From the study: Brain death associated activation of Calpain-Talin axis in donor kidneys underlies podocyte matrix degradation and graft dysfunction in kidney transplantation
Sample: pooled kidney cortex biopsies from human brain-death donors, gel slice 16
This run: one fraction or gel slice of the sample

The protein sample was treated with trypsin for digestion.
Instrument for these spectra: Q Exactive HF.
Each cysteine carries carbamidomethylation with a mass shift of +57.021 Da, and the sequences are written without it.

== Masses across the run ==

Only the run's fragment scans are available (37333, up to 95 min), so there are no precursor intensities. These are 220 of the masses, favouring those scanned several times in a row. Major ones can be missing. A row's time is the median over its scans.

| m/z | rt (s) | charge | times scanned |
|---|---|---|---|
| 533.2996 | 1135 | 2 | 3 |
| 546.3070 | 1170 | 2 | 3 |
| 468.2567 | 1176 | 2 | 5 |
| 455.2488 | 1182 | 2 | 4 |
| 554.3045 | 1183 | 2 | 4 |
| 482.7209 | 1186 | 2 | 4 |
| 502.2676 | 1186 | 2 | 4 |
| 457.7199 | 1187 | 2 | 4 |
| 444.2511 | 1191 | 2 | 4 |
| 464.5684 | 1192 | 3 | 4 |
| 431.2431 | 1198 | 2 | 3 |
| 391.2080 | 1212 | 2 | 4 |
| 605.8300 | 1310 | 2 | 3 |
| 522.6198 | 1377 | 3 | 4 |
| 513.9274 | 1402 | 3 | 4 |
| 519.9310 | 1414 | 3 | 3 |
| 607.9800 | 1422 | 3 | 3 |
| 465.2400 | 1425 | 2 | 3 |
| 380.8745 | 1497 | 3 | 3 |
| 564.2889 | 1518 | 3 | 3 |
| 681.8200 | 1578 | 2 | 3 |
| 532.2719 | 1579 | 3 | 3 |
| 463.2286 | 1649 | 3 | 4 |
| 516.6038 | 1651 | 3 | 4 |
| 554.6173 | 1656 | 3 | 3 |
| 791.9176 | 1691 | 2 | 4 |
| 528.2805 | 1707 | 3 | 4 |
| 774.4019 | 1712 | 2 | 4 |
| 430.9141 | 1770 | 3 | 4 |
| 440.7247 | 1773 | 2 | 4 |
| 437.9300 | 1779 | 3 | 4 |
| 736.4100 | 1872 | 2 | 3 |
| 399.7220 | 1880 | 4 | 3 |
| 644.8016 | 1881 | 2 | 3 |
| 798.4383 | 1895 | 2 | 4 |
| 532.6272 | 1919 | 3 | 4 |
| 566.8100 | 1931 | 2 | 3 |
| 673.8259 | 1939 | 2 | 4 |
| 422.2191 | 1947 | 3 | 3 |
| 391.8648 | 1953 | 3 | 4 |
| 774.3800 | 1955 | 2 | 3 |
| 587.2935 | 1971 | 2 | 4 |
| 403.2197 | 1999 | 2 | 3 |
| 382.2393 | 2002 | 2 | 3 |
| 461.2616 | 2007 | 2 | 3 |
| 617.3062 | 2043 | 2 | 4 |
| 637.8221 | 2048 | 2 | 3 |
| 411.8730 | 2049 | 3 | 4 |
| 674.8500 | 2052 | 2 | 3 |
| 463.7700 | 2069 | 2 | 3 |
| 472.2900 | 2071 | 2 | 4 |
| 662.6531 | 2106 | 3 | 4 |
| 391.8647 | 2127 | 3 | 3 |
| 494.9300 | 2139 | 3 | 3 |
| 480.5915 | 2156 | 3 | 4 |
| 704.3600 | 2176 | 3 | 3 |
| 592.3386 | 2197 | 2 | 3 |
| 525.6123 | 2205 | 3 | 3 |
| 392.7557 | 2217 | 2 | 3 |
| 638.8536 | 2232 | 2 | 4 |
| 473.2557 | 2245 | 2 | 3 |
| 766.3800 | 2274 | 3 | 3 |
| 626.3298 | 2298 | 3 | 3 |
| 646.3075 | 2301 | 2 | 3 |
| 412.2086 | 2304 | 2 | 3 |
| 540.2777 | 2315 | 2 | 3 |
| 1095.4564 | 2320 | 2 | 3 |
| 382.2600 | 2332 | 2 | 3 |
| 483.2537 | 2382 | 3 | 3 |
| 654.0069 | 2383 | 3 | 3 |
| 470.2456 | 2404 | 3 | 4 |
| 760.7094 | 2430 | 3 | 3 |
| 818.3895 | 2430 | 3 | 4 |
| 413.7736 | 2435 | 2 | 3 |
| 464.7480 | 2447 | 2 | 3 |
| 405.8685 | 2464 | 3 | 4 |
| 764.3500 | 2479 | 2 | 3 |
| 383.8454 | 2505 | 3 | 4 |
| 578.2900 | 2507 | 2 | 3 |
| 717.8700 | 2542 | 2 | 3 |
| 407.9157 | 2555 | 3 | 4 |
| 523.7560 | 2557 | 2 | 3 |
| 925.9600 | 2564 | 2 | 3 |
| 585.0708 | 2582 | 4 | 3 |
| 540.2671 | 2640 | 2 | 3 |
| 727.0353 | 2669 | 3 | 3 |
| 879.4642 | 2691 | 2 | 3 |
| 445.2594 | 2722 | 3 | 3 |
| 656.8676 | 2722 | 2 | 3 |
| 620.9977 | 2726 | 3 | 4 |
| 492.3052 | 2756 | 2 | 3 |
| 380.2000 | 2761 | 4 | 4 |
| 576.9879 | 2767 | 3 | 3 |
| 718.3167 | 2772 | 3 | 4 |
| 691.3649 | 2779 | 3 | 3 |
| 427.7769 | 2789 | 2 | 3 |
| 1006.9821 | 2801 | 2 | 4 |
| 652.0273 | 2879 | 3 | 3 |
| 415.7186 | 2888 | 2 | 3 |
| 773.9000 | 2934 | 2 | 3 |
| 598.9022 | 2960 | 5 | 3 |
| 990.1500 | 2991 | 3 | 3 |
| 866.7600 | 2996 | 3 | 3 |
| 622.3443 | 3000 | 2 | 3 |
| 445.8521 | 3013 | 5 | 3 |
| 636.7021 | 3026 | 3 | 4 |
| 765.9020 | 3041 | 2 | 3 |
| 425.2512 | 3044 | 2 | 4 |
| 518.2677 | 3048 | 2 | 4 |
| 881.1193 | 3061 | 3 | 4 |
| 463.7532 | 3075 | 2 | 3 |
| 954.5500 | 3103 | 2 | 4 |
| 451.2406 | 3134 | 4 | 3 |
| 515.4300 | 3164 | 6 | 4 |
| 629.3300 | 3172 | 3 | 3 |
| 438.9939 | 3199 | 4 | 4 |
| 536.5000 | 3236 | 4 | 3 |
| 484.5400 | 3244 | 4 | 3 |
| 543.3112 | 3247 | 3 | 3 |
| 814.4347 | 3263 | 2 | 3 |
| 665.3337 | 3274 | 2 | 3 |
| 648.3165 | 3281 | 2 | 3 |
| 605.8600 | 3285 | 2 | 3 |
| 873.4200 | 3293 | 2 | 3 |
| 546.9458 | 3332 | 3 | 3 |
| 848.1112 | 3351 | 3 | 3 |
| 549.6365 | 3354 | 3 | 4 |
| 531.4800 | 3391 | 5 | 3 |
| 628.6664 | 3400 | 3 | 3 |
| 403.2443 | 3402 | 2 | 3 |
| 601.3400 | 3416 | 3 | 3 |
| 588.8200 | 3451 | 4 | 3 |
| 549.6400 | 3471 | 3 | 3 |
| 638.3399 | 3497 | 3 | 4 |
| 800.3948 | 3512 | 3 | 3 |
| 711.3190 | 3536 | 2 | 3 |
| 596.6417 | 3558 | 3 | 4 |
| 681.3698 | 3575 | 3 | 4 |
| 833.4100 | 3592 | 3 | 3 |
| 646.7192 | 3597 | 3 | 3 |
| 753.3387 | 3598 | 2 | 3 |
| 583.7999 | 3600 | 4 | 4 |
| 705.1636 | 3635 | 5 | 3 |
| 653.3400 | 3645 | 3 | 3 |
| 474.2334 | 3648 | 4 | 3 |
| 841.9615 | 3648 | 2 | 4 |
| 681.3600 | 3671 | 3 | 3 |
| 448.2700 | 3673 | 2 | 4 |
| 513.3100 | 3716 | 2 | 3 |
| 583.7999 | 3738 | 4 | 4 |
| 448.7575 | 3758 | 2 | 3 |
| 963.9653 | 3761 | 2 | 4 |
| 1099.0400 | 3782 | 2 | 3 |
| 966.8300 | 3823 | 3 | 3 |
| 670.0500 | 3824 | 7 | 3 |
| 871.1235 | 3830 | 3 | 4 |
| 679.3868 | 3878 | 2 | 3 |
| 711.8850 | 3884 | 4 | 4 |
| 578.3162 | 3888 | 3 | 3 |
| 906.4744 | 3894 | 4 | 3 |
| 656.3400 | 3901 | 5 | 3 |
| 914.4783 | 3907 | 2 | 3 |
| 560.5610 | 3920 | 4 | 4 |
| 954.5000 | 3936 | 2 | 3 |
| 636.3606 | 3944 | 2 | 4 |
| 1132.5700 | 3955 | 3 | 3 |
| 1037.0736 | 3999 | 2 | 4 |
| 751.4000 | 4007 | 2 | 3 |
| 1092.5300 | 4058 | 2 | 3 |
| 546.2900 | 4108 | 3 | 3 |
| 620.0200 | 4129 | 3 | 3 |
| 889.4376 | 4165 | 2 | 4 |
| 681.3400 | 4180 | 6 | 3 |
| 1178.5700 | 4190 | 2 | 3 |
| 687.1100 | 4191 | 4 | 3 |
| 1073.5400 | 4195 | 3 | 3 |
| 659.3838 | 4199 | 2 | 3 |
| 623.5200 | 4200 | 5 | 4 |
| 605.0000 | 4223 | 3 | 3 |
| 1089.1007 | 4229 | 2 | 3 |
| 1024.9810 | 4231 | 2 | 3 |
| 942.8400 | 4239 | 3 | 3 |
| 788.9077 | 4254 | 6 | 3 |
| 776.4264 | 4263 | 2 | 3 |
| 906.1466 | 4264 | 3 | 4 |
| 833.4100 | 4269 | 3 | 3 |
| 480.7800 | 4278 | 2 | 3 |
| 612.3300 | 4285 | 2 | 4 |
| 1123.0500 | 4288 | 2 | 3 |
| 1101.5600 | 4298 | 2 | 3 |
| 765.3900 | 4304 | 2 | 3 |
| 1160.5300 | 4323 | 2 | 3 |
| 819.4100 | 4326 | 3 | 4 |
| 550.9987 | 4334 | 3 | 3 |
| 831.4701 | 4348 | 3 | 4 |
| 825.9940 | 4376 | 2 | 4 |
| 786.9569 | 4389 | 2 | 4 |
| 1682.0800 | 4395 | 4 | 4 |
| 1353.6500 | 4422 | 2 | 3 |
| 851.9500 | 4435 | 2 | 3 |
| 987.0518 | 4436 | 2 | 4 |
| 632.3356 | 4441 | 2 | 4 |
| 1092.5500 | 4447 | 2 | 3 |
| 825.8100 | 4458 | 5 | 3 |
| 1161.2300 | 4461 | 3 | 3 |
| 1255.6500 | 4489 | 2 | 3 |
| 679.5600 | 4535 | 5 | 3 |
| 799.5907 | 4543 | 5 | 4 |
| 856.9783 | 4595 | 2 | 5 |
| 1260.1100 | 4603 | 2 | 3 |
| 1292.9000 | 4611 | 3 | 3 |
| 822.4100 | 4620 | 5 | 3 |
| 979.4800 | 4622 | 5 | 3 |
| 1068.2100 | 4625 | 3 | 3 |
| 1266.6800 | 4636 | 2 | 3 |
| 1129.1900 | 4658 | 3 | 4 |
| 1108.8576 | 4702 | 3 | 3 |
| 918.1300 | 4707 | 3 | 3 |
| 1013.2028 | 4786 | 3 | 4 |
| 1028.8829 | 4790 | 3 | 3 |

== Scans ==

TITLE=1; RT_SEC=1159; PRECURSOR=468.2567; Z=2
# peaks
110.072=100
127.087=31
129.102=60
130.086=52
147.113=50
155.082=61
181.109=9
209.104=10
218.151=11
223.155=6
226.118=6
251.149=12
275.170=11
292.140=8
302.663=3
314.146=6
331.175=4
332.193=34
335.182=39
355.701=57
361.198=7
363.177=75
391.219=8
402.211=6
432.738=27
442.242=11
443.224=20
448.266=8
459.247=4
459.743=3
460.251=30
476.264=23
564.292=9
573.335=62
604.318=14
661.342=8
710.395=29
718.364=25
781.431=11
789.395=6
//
Assignments: y1 +K (147.113), y2 +A (218.151), y3 +G (275.170), y4 +G (332.193), y5 +Q (460.251), y6 +L (573.335), y7 +H (710.395), y7^2+ (355.701), y8 +A (781.431), y8^2+ (391.219), b2 +[Delta:H(2)C(2)]-AG (155.082), b3 +A (226.118), b4 +H (363.177), b5 +L (476.264), b6 +Q (604.318), b6^2+ (302.663), b7 +G (661.342), b7^2+ (331.175), b8 +G (718.364), b9 +A (789.395), y1-H2O (129.102), y1-NH3 (130.086), y5-NH3 (443.224), a2 (127.087), a4 (335.182), a5 (448.266), prec-H2O^2+ (459.247), prec-NH3^2+ (459.743), int AH-CO (181.109), int AH (209.104), int HL-CO (223.155), int HL (251.149), int QGGA (314.146), imm H (110.072)
Top candidate: [Delta:H(2)C(2)]-AGAHLQGGAK, probability 75%; or another sequence or form, probability 25%

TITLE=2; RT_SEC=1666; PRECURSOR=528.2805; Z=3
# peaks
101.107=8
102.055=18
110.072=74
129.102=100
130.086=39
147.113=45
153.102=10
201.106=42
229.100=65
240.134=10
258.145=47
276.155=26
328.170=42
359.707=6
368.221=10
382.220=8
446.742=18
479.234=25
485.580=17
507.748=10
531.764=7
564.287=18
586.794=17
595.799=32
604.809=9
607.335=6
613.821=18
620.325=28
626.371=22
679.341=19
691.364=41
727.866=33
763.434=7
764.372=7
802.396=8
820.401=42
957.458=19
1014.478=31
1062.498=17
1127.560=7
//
Assignments: y1 +K (147.113), y2 +E (276.155), y6 (620.325), y7 +A (691.364), y8 +E (820.401), y9 +H (957.458), y9^2+ (479.234), y10 +G (1014.478), y10^2+ (507.748), y11 +L (1127.560), y11^2+ (564.287), y12^2+ +V (613.821), y13^2+ +M (679.341), y14^2+ +P (727.866), y14^3+ (485.580), b6 (626.371), b7 +H (763.434), b7^2+ (382.220), b8^2+ +E (446.742), b12^2+ (604.809), y1-H2O (129.102), y1-NH3 (130.086), y2-H2O (258.145), y8-H2O (802.396), b12-H2O^2+ (595.799), a1 (101.107), int PM-CO (201.106), int PM (229.100), int PMV (328.170), imm E (102.055), imm H (110.072)
Top candidate: KPMVLGHEASGTVEK, probability 99%

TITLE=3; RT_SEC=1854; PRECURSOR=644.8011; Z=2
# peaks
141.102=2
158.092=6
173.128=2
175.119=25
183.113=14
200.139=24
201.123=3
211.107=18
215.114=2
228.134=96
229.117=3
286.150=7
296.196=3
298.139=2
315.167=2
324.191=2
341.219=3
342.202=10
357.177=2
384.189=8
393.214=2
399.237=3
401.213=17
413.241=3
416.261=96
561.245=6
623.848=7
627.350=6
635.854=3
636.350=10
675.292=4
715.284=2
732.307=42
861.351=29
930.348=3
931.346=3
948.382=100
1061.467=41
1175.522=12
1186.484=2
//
Assignments: y1 +R (175.119), y3 +PE (401.213), y4 +C (561.245), y5 +N (675.292), y6 +G (732.307), y7 +E (861.351), y8 +S (948.382), y9 +I (1061.467), y10 +N (1175.522), b2 +IN (228.134), b3 +I (341.219), y1-NH3 (158.092), y2-H2O (286.150), y3-NH3 (384.189), y6-NH3 (715.284), y8-NH3 (931.346), b2-NH3 (211.107), b3-NH3 (324.191), a2 (200.139), int IS-CO (173.128), int IS-H2O (183.113), int IS (201.123), int NIS (315.167)
Top candidate: INISEGNCPER, probability 99%

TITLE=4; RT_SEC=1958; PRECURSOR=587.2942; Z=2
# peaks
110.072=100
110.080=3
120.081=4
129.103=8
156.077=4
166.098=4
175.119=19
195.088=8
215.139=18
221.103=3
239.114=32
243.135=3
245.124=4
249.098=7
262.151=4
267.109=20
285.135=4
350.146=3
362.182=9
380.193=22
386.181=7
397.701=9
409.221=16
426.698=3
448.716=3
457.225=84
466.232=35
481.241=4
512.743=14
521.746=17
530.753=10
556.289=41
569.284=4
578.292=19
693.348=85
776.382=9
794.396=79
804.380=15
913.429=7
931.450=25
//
Assignments: y1 +R (175.119), y2 +S (262.151), y3 +F (409.221), y4 +F (556.289), y5 +H (693.348), y6 +T (794.396), y6^2+ (397.701), y7 +H (931.450), y7^2+ (466.232), y8^2+ +E (530.753), b2 +LE (243.135), b3 +H (380.193), b4 +T (481.241), y2-NH3 (245.124), y6-H2O (776.382), y7-H2O^2+ (457.225), y8-H2O^2+ (521.746), b3-H2O (362.182), a2 (215.139), prec-H2O^2+ (578.292), int HT-H2O (221.103), int HT (239.114), int EH-H2O (249.098), int EH (267.109), int HF (285.135), int THF (386.181), imm H (110.072), imm F (120.081)
Top candidate: LEHTHFFSR, probability 99%

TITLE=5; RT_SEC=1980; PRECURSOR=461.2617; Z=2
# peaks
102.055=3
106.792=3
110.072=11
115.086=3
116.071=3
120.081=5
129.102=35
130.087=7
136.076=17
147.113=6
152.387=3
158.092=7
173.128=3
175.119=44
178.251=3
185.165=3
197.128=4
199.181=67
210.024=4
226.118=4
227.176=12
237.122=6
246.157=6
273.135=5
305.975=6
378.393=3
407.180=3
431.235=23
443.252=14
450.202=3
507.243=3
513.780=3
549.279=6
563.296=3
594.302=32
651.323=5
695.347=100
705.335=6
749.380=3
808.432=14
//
Assignments: y1 +R (175.119), y2 +A (246.157), y4 +NA (431.235), y5 +Y (594.302), y6 +T (695.347), y7 +L (808.432), b2 +LL (227.176), y1-NH3 (158.092), a2 (199.181), int TYNA (450.202), imm Y (136.076)
Top candidate: LLTYNAAR, probability 99%

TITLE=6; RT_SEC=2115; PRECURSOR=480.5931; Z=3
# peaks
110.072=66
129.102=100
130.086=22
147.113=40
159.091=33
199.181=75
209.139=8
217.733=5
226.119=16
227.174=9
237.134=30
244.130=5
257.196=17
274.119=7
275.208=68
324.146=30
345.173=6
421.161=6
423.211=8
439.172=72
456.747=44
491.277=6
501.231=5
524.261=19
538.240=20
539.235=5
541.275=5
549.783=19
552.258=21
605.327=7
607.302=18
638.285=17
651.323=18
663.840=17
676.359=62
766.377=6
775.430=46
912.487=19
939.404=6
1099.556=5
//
Assignments: y1 +K (147.113), y2 +K (275.208), y4 +TD (491.277), y5 +N (605.327), y6 +A (676.359), y7 +V (775.430), y8 +H (912.487), y8^2+ (456.747), y9^2+ +W (549.783), y10^2+ +D (607.302), y11^2+ +L (663.840), b2 +IL (227.174), y1-H2O (129.102), y1-NH3 (130.086), y2-H2O (257.196), y9-NH3^2+ (541.275), a2 (199.181), int HV-CO (209.139), int HV (237.134), int DK (244.130), int WH (324.146), int TDK (345.173), int WHV (423.211), int DWH (439.172), int DWHV (538.240), int LDWH (552.258), imm H (110.072), imm W (159.091)
Top candidate: ILDWHVANTDKK, probability 99%

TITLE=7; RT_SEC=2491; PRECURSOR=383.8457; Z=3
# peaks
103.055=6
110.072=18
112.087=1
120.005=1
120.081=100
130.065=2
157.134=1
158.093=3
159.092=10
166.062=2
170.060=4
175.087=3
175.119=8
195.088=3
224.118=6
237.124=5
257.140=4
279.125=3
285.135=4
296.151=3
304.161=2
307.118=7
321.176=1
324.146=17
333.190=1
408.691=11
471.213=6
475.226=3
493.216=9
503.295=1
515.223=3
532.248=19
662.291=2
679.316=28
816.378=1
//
Assignments: y1 +R (175.119), y2 +E (304.161), y4 +GN (475.226), y5 +G (532.248), y6 +F (679.316), y7 +H (816.378), y7^2+ (408.691), b3 +FWH (471.213), y1-NH3 (158.093), y5-NH3 (515.223), y6-NH3 (662.291), y8-NH3^2+ (493.216), int HF-CO (257.140), int HF (285.135), int WH-CO (296.151), int WH (324.146), imm H (110.072), imm R-NH3 (112.087), imm F (120.081), imm W (159.092)
Top candidate: FWHFGGNER, probability 99%

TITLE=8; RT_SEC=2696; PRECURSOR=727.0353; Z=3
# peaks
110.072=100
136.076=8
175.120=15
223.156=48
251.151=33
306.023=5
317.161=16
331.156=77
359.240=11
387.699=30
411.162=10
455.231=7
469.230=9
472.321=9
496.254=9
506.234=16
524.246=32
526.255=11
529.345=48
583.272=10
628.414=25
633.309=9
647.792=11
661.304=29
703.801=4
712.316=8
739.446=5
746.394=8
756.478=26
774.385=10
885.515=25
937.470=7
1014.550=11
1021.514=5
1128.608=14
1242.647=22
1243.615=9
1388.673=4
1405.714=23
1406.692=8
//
Assignments: y1 +R (175.120), y3 +AI (359.240), y4 +L (472.321), y5 +G (529.345), y6 +V (628.414), y7 +Q (756.478), y8 +E (885.515), y9 +E (1014.550), y10 +N (1128.608), y11 +N (1242.647), y12 +Y (1405.714), y18^2+ (1021.514), b2 +HI (251.151), b5 +DSA (524.246), b6 +H (661.304), b6^2+ (331.156), b7 +L (774.385), b7^2+ (387.699), b8^2+ +Y (469.230), b9^2+ +N (526.255), b10^2+ +N (583.272), b11^2+ +E (647.792), b12^2+ +E (712.316), y7-NH3 (739.446), y12-NH3 (1388.673), b5-H2O (506.234), b12-NH3^2+ (703.801), a2 (223.156), a5 (496.254), a6 (633.309), a7 (746.394), int DSAH (411.162), imm H (110.072), imm Y (136.076)
Top candidate: HIDSAHLYNNEEQVGLAIR, probability 99%

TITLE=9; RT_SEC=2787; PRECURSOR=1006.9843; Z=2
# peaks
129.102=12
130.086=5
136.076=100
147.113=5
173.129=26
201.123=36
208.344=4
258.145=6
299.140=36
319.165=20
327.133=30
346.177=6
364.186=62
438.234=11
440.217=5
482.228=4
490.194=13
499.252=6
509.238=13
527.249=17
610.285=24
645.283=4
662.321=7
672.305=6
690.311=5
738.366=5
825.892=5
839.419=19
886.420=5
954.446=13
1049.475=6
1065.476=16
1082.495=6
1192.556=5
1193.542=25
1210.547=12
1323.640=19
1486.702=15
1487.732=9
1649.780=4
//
Assignments: y1 +K (147.113), y3 +YQ (438.234), y5 +GD (610.285), y6 +K (738.366), y7 +T (839.419), y8 +D (954.446), y9 +Q (1082.495), y10 +Q (1210.547), y11 +I (1323.640), y11^2+ (662.321), y12 +Y (1486.702), y13 +Y (1649.780), b2 +SL (201.123), b3 +Y (364.186), b4 +Y (527.249), b5 +Y (690.311), y1-H2O (129.102), y1-NH3 (130.086), y2-NH3 (258.145), y9-NH3 (1065.476), y10-H2O (1192.556), y10-NH3 (1193.542), b3-H2O (346.177), b4-H2O (509.238), b5-H2O (672.305), a2 (173.129), a4 (499.252), int YY-CO (299.140), int YY (327.133), int LYY (440.217), int YYY (490.194), imm Y (136.076)
Top candidate: SLYYYIQQDTKGDYQK, probability 99%

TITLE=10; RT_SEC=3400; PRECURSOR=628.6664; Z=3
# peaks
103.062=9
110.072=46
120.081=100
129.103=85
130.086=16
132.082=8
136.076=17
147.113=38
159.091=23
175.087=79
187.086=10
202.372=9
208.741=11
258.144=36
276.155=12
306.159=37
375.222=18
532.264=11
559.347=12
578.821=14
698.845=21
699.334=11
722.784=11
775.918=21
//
Assignments: y1 +K (147.113), y2 +E (276.155), y3 +V (375.222), y5 +AL (559.347), y10^2+ (578.821), y13^2+ +KEH (775.918), b11^2+ (698.845), y1-H2O (129.103), y1-NH3 (130.086), y2-H2O (258.144), a2 (306.159), int KEHH (532.264), imm H (110.072), imm F (120.081), imm W (159.091)
Top candidate: FWKEHHFEAIALVEK, probability 99%

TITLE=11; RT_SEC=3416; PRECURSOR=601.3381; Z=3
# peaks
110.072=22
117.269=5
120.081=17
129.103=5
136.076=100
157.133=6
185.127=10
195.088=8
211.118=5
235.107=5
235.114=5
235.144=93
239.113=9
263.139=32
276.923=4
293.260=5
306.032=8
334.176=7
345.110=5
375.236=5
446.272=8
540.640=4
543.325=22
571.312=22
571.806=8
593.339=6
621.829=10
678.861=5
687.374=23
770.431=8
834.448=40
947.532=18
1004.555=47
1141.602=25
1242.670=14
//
Assignments: y3 +ISR (375.236), y4 +A (446.272), y5 +P (543.325), y7 +SG (687.374), y8 +F (834.448), y9 +I (947.532), y10 +G (1004.555), y11 +H (1141.602), y11^2+ (571.312), y12 +T (1242.670), y12^2+ (621.829), y15^2+ +AIL (770.431), b2 +VY (263.139), b3 +A (334.176), b13^2+ (678.861), a2 (235.144), int AI-CO (157.133), int AI (185.127), int HG (195.088), int TH-CO (211.118), int YA (235.107), int TH (239.113), imm H (110.072), imm F (120.081), imm Y (136.076)
Top candidate: VYAILTHGIFSGPAISR, probability 99%

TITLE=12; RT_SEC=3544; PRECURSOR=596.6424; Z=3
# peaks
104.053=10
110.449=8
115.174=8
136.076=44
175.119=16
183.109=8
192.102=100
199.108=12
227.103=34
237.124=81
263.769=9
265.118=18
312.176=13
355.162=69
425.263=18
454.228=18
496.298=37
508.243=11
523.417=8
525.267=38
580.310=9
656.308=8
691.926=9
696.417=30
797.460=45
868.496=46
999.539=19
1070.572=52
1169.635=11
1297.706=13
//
Assignments: y1 +R (175.119), y2 +H (312.176), y3 +L (425.263), y4 +A (496.298), y6 +VT (696.417), y7 +T (797.460), y8 +A (868.496), y9 +M (999.539), y10 +A (1070.572), y11 +V (1169.635), y12 +Q (1297.706), b2 +YT (265.118), y5-NH3 (580.310), a2 (237.124), int TP (199.108), int PE (227.103), int PEQ (355.162), int PEQV (454.228), int PEQVA (525.267), int PEQVAM (656.308), imm M (104.053), imm Y (136.076)
Top candidate: YTPEQVAMATVTALHR, probability 99%

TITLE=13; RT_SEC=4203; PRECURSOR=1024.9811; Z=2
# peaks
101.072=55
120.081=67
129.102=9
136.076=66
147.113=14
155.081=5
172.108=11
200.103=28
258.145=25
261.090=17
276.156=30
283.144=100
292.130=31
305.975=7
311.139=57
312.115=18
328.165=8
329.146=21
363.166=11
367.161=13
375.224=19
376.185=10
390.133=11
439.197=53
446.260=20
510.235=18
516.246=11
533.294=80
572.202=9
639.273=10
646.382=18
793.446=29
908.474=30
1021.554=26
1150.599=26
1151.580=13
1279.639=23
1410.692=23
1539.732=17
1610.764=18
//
Assignments: y1 +K (147.113), y2 +E (276.156), y3 +V (375.224), y4 +A (446.260), y5 +S (533.294), y6 +I (646.382), y7 +F (793.446), y8 +D (908.474), y9 +L (1021.554), y10 +E (1150.599), y11 +E (1279.639), y12 +M (1410.692), y13 +E (1539.732), y14 +A (1610.764), b2 +FY (311.139), b3 +Q (439.197), b4 +A (510.235), b5 +E (639.273), y1-H2O (129.102), y2-H2O (258.145), a2 (283.144), int QA-CO (172.108), int QA (200.103), int EM (261.090), int YQ (292.130), int QAE (329.146), int YQA (363.166), int LDF (376.185), int EME (390.133), imm Q (101.072), imm F (120.081), imm Y (136.076)
Top candidate: FYQAEMEELDFISAVEK, probability 99%

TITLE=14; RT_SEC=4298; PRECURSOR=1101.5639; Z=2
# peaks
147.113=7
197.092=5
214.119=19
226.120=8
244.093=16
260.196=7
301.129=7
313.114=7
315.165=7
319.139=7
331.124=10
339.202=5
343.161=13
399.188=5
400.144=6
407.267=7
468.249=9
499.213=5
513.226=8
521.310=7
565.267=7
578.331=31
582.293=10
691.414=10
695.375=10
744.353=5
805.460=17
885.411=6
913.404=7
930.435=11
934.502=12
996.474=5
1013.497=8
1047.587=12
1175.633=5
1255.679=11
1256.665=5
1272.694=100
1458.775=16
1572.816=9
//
Assignments: y1 +K (147.113), y2 +I (260.196), y3 +F (407.267), y4 +N (521.310), y5 +G (578.331), y6 +I (691.414), y7 +N (805.460), y8 +E (934.502), y9 +L (1047.587), y10 +Q (1175.633), y11 +P (1272.694), y12 +W (1458.775), y13 +N (1572.816), b2 +VN (214.119), b3 +E (343.161), b7 (744.353), b8 +W (930.435), y11-NH3 (1255.679), b2-NH3 (197.092), b5-H2O (499.213), b8-NH3 (913.404), a3 (315.165), int PQ (226.120), int NE (244.093), int NW (301.129), int NES-H2O (313.114), int GNF (319.139), int NES (331.124), int PQL (339.202), int PQLE (468.249), int PQLEN (582.293), int PQLENI (695.375)
Top candidate: VNESSLNWPQLENIGNFIK, probability 99%

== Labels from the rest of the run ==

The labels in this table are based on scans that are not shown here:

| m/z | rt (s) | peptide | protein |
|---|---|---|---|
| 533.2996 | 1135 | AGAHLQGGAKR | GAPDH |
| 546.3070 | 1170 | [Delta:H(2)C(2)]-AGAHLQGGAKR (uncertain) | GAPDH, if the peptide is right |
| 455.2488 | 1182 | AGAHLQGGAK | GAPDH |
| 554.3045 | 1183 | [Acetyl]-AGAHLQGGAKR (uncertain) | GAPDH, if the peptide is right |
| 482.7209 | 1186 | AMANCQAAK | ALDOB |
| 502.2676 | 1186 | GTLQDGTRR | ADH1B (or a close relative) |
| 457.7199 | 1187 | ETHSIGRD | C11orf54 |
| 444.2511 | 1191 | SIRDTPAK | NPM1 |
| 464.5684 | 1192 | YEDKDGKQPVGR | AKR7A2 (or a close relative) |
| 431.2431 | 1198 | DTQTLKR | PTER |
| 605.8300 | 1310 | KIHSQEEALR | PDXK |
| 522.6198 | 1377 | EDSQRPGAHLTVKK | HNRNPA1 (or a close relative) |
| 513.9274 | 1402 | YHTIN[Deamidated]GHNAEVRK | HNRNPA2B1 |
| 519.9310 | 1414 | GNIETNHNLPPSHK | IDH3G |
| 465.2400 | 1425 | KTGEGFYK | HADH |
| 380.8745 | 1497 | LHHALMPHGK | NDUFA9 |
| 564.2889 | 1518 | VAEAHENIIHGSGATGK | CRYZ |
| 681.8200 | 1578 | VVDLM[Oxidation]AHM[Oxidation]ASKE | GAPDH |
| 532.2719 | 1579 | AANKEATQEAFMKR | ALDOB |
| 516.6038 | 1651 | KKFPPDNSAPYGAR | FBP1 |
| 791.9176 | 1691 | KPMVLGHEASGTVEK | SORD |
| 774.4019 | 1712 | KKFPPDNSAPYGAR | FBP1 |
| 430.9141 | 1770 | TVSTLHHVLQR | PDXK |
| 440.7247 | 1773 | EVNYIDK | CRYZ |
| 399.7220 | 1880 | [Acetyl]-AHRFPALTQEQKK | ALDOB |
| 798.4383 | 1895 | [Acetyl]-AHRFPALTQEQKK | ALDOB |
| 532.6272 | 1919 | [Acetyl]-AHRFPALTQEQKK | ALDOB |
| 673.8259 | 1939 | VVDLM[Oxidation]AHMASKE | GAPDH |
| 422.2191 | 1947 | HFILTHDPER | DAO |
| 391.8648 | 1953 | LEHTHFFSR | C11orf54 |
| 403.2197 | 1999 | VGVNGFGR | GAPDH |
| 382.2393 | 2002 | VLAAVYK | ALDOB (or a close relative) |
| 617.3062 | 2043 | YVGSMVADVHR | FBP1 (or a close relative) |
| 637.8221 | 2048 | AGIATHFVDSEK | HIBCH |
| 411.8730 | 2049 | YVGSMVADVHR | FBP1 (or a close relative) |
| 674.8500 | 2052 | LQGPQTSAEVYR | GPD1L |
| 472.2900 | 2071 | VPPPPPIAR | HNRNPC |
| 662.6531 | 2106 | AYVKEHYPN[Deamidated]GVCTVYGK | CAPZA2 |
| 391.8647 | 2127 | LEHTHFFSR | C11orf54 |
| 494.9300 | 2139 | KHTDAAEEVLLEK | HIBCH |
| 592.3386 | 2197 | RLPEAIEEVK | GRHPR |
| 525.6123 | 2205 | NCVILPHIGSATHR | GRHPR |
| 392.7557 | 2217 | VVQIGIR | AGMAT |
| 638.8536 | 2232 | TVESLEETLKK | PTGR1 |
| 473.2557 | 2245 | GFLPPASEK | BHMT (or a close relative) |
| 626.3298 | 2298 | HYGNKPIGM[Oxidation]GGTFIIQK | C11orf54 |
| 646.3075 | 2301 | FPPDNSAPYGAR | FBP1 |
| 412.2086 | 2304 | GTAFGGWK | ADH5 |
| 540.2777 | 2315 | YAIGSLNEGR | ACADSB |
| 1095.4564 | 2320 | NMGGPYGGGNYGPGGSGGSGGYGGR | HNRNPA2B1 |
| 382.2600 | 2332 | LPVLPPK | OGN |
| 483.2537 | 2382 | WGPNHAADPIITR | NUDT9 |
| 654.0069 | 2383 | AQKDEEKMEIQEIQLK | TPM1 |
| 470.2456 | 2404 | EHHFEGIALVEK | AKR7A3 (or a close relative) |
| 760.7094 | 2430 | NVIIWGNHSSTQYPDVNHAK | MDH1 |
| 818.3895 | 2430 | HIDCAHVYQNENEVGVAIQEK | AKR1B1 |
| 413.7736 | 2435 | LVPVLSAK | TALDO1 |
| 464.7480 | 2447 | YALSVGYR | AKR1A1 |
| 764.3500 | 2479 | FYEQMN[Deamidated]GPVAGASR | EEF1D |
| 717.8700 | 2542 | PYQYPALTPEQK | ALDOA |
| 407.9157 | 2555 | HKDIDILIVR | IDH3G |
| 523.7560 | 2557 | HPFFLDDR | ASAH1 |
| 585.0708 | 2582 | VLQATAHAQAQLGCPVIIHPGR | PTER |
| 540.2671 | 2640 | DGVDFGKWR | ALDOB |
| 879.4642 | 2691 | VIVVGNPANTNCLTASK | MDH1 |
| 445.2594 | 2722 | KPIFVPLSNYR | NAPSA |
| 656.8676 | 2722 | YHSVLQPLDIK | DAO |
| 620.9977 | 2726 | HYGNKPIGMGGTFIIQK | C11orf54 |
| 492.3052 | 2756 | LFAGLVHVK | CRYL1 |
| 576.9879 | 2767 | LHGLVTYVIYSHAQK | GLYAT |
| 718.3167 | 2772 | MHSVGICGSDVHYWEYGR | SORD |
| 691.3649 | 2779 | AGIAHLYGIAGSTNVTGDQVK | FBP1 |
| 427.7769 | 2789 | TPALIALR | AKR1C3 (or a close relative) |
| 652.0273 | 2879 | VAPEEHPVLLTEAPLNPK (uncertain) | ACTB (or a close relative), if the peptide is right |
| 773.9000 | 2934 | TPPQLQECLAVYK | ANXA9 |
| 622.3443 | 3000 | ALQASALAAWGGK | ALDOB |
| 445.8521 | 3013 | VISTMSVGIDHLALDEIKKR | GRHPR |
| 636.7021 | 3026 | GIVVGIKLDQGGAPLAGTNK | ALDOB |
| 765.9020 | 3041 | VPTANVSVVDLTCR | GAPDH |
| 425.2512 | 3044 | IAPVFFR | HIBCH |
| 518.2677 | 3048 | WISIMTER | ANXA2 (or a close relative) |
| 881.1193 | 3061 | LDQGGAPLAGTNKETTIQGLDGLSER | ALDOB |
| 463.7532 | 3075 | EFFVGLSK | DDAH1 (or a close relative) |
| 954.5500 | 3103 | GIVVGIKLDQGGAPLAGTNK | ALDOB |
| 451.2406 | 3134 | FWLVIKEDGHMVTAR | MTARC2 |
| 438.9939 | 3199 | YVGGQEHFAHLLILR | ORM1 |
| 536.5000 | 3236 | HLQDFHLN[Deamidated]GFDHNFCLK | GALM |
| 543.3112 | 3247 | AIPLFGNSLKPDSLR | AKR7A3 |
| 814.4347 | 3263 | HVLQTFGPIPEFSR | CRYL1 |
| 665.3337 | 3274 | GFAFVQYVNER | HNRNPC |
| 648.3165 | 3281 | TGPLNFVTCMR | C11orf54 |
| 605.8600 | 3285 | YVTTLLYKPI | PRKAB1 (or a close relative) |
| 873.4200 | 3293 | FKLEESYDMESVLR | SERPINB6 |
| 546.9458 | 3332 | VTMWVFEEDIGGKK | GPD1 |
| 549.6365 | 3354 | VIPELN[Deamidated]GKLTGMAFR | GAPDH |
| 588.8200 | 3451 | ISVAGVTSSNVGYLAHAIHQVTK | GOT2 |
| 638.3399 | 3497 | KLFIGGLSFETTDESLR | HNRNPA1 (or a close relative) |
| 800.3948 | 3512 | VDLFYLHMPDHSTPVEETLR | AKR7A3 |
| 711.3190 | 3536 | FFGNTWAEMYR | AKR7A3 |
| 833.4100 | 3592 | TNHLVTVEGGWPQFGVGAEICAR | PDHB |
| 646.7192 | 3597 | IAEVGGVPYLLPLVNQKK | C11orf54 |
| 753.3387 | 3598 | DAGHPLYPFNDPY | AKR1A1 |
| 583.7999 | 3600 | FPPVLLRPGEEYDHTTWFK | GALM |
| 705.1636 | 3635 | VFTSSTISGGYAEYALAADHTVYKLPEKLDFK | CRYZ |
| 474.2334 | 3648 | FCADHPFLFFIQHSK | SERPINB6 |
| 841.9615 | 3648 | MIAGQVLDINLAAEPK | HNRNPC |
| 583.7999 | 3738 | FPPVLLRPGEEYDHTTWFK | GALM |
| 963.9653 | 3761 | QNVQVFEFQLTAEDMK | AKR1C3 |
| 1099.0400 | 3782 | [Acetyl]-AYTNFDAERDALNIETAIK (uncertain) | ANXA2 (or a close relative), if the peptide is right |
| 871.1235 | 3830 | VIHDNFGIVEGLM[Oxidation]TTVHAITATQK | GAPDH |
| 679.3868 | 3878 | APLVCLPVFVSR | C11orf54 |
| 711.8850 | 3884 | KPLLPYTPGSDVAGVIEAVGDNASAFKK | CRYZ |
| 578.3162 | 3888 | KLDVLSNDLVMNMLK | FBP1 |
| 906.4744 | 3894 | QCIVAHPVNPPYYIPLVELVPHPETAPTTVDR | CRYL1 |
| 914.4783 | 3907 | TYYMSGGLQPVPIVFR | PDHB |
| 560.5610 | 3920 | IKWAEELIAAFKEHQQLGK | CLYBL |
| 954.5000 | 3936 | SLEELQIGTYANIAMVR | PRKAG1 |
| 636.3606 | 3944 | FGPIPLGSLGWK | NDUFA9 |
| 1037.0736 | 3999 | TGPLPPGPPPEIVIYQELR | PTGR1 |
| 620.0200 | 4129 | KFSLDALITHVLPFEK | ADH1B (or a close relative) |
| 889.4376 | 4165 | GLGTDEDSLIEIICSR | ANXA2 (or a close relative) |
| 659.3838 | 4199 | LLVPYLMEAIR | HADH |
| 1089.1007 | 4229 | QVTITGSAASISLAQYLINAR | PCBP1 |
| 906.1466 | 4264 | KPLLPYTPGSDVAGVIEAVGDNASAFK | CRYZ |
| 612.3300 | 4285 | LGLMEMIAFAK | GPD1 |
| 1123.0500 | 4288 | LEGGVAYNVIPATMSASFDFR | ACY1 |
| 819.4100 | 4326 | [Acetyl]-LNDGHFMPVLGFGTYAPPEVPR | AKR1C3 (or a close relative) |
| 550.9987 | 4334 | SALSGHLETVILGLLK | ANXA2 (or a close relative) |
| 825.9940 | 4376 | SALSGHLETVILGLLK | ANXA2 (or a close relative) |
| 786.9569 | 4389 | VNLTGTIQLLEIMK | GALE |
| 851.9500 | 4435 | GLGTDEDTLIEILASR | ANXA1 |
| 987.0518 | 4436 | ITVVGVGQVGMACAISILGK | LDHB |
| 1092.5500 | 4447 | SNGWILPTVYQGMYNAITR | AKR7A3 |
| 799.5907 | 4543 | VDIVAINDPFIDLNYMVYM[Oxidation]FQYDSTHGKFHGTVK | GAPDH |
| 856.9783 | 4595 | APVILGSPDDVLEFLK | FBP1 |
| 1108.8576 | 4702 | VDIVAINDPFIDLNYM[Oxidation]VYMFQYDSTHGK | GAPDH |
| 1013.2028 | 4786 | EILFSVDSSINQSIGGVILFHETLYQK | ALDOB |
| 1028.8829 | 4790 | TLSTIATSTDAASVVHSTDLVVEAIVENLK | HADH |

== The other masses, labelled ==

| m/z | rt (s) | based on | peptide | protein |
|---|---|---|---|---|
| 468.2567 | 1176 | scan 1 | [Delta:H(2)C(2)]-AGAHLQGGAK (uncertain) | GAPDH, if the peptide is right |
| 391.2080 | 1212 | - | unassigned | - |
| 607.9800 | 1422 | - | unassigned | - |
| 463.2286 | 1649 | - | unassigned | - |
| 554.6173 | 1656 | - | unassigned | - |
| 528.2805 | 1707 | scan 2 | KPMVLGHEASGTVEK | SORD |
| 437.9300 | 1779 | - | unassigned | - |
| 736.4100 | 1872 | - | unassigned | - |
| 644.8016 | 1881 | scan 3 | INISEGNCPER | PCBP1 (or a close relative) |
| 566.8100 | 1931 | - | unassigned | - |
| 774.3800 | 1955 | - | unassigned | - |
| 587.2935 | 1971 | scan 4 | LEHTHFFSR | C11orf54 |
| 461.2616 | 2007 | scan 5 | LLTYNAAR | ACADSB |
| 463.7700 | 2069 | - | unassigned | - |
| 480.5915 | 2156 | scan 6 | ILDWHVANTDKK | TALDO1 |
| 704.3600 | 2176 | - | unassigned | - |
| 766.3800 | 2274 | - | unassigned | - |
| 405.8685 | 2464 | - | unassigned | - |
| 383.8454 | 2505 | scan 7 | FWHFGGNER | GLYAT |
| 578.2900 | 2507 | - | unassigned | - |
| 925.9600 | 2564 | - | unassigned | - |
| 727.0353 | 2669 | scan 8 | HIDSAHLYNNEEQVGLAIR | AKR1C3 (or a close relative) |
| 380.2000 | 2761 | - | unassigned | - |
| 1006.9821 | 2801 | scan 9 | SLYYYIQQDTKGDYQK | ANXA2 (or a close relative) |
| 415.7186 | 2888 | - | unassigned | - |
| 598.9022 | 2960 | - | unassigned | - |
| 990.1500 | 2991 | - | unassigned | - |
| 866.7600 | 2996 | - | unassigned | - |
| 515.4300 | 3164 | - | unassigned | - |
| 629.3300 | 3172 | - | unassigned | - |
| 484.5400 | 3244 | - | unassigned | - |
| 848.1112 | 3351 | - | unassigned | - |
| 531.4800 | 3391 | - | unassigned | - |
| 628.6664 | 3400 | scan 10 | FWKEHHFEAIALVEK | AKR7A2 |
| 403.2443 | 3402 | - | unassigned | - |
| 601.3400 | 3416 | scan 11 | VYAILTHGIFSGPAISR | PRPS1 (or a close relative) |
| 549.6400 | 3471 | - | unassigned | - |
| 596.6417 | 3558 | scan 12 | YTPEQVAMATVTALHR | ALDOB |
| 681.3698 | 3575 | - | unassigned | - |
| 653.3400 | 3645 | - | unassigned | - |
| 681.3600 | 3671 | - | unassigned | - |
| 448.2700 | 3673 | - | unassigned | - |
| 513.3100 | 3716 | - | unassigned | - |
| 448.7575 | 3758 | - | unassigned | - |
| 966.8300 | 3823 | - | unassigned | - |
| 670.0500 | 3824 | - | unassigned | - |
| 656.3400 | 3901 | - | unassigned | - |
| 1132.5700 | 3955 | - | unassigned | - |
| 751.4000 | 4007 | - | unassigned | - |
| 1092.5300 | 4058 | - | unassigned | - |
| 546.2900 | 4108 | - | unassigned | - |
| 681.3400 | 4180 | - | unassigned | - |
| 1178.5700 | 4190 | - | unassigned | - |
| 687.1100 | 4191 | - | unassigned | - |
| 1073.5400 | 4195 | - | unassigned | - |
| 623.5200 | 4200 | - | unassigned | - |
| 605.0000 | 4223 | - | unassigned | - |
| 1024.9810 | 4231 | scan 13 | FYQAEMEELDFISAVEK | SERPINB6 |
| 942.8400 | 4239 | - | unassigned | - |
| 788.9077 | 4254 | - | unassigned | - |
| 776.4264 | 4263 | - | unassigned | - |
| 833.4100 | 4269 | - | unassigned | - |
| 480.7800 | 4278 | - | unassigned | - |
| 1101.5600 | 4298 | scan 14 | VNESSLNWPQLENIGNFIK | CNN3 |
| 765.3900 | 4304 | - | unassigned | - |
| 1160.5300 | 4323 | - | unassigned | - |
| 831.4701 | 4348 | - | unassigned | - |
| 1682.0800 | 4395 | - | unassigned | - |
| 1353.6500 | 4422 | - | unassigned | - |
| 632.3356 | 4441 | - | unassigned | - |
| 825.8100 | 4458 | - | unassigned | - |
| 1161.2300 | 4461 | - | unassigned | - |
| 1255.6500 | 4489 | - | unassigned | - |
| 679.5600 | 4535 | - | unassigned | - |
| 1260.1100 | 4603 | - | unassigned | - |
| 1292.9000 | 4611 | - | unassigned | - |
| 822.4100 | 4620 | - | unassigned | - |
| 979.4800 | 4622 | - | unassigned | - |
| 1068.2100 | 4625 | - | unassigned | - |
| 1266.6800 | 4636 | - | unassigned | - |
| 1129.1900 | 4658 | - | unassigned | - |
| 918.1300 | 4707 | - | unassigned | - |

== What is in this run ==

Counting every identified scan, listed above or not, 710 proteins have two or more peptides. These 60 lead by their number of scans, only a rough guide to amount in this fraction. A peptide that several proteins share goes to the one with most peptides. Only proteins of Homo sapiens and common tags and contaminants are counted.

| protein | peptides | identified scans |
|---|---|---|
| Glyceraldehyde-3-phosphate dehydrogenase (GAPDH, P04406) | 54 | 487 |
| Fructose-bisphosphate aldolase B (ALDOB, P05062) | 47 | 183 |
| Fructose-1,6-bisphosphatase 1 (FBP1, P09467) | 33 | 146 |
| Annexin A2 (ANXA2, P07355) | 51 | 138 |
| Quinone oxidoreductase (CRYZ, Q08257) | 32 | 121 |
| Aldo-keto reductase family 1 member A1 (AKR1A1, P14550) | 30 | 105 |
| Ester hydrolase C11orf54 (C11orf54, Q9H0W9) | 27 | 100 |
| 3-hydroxyisobutyryl-CoA hydrolase, mitochondrial (HIBCH, Q6NVY1) | 38 | 96 |
| Glycerol-3-phosphate dehydrogenase [NAD(+)], cytoplasmic (GPD1, P21695) | 30 | 94 |
| Heterogeneous nuclear ribonucleoproteins A2/B1 (HNRNPA2B1, P22626) | 31 | 86 |
| Lambda-crystallin homolog (CRYL1, Q9Y2S2) | 31 | 76 |
| Aldo-keto reductase family 1 member C3 (AKR1C3, P42330) | 31 | 75 |
| Sorbitol dehydrogenase (SORD, Q00796) | 28 | 70 |
| Aldo-keto reductase family 7 member A3 (AKR7A3, O95154) | 22 | 69 |
| Malate dehydrogenase, mitochondrial (MDH2, P40926) | 29 | 68 |
| Transaldolase (TALDO1, P37837) | 29 | 64 |
| Tropomyosin alpha-1 chain (TPM1, P09493) | 37 | 62 |
| Prostaglandin reductase 1 (PTGR1, Q14914) | 22 | 62 |
| Heterogeneous nuclear ribonucleoprotein A1 (HNRNPA1, P09651) | 34 | 61 |
| Actin, cytoplasmic 1 (ACTB, P60709) | 31 | 58 |
| Glyoxylate reductase/hydroxypyruvate reductase (GRHPR, Q9UBQ7) | 21 | 56 |
| Mitochondrial amidoxime reducing component 2 (MTARC2, Q969Z3) | 29 | 55 |
| Poly(rC)-binding protein 1 (PCBP1, Q15365) | 22 | 55 |
| Heterogeneous nuclear ribonucleoproteins C1/C2 (HNRNPC, P07910) | 24 | 54 |
| Guanine nucleotide-binding protein G(i) subunit alpha-2 (GNAI2, P04899) | 29 | 52 |
| Hydroxyacyl-coenzyme A dehydrogenase, mitochondrial (HADH, Q16836) | 29 | 51 |
| N(G),N(G)-dimethylarginine dimethylaminohydrolase 1 (DDAH1, O94760) | 23 | 49 |
| Aflatoxin B1 aldehyde reductase member 2 (AKR7A2, O43488) | 18 | 49 |
| Malate dehydrogenase, cytoplasmic (MDH1, P40925) | 24 | 47 |
| Pyruvate dehydrogenase E1 component subunit beta, mitochondrial (PDHB, P11177) | 24 | 47 |
| Annexin A1 (ANXA1, P04083) | 32 | 46 |
| NADH dehydrogenase [ubiquinone] 1 alpha subcomplex subunit 10, mitochondrial (NDUFA10, O95299) | 25 | 45 |
| Aldo-keto reductase family 1 member B1 (AKR1B1, P15121) | 23 | 45 |
| Guanidino acid hydrolase, mitochondrial (AGMAT, Q9BSE5) | 19 | 45 |
| Serpin B6 (SERPINB6, P35237) | 24 | 44 |
| N-acetyltaurine hydrolase (PTER, Q96BW5) | 24 | 43 |
| ATP synthase F(1) complex subunit alpha, mitochondrial (ATP5F1A, P25705) | 33 | 42 |
| Calponin-3 (CNN3, Q15417) | 23 | 41 |
| LIM and SH3 domain protein 1 (LASP1, Q14847) | 20 | 41 |
| Galactose mutarotase (GALM, Q96C23) | 18 | 41 |
| Phosphoserine aminotransferase (PSAT1, Q9Y617) | 24 | 39 |
| Short-chain specific acyl-CoA dehydrogenase, mitochondrial (ACADS, P16219) | 20 | 39 |
| NADH dehydrogenase [ubiquinone] 1 alpha subcomplex subunit 9, mitochondrial (NDUFA9, Q16795) | 19 | 39 |
| Isocitrate dehydrogenase [NAD] subunit alpha, mitochondrial (IDH3A, P50213) | 24 | 38 |
| Nucleophosmin (NPM1, P06748) | 25 | 37 |
| Glycine N-acyltransferase (GLYAT, Q6IB77) | 15 | 37 |
| Fructose-bisphosphate aldolase A (ALDOA, P04075) | 27 | 36 |
| Citramalyl-CoA lyase, mitochondrial (CLYBL, Q8N0X4) | 21 | 35 |
| S-methylmethionine--homocysteine S-methyltransferase BHMT2 (BHMT2, Q9H2M3) | 18 | 35 |
| Small ribosomal subunit protein uS2 (RPSA, P08865) | 15 | 35 |
| Delta-aminolevulinic acid dehydratase (ALAD, P13716) | 23 | 34 |
| Branched-chain-amino-acid aminotransferase, mitochondrial (BCAT2, O15382) | 21 | 33 |
| Serine/threonine-protein phosphatase PP1-beta catalytic subunit (PPP1CB, P62140) | 21 | 33 |
| L-lactate dehydrogenase B chain (LDHB, P07195) | 20 | 33 |
| Clusterin (CLU, P10909) | 19 | 33 |
| Heterogeneous nuclear ribonucleoprotein A3 (HNRNPA3, P51991) | 24 | 31 |
| Glycerol-3-phosphate dehydrogenase 1-like protein (GPD1L, Q8N335) | 24 | 31 |
| Short/branched chain specific acyl-CoA dehydrogenase, mitochondrial (ACADSB, P45954) | 21 | 31 |
| Pyridoxal kinase (PDXK, O00764) | 17 | 31 |
| Alcohol dehydrogenase class-3 (ADH5, P11766) | 19 | 30 |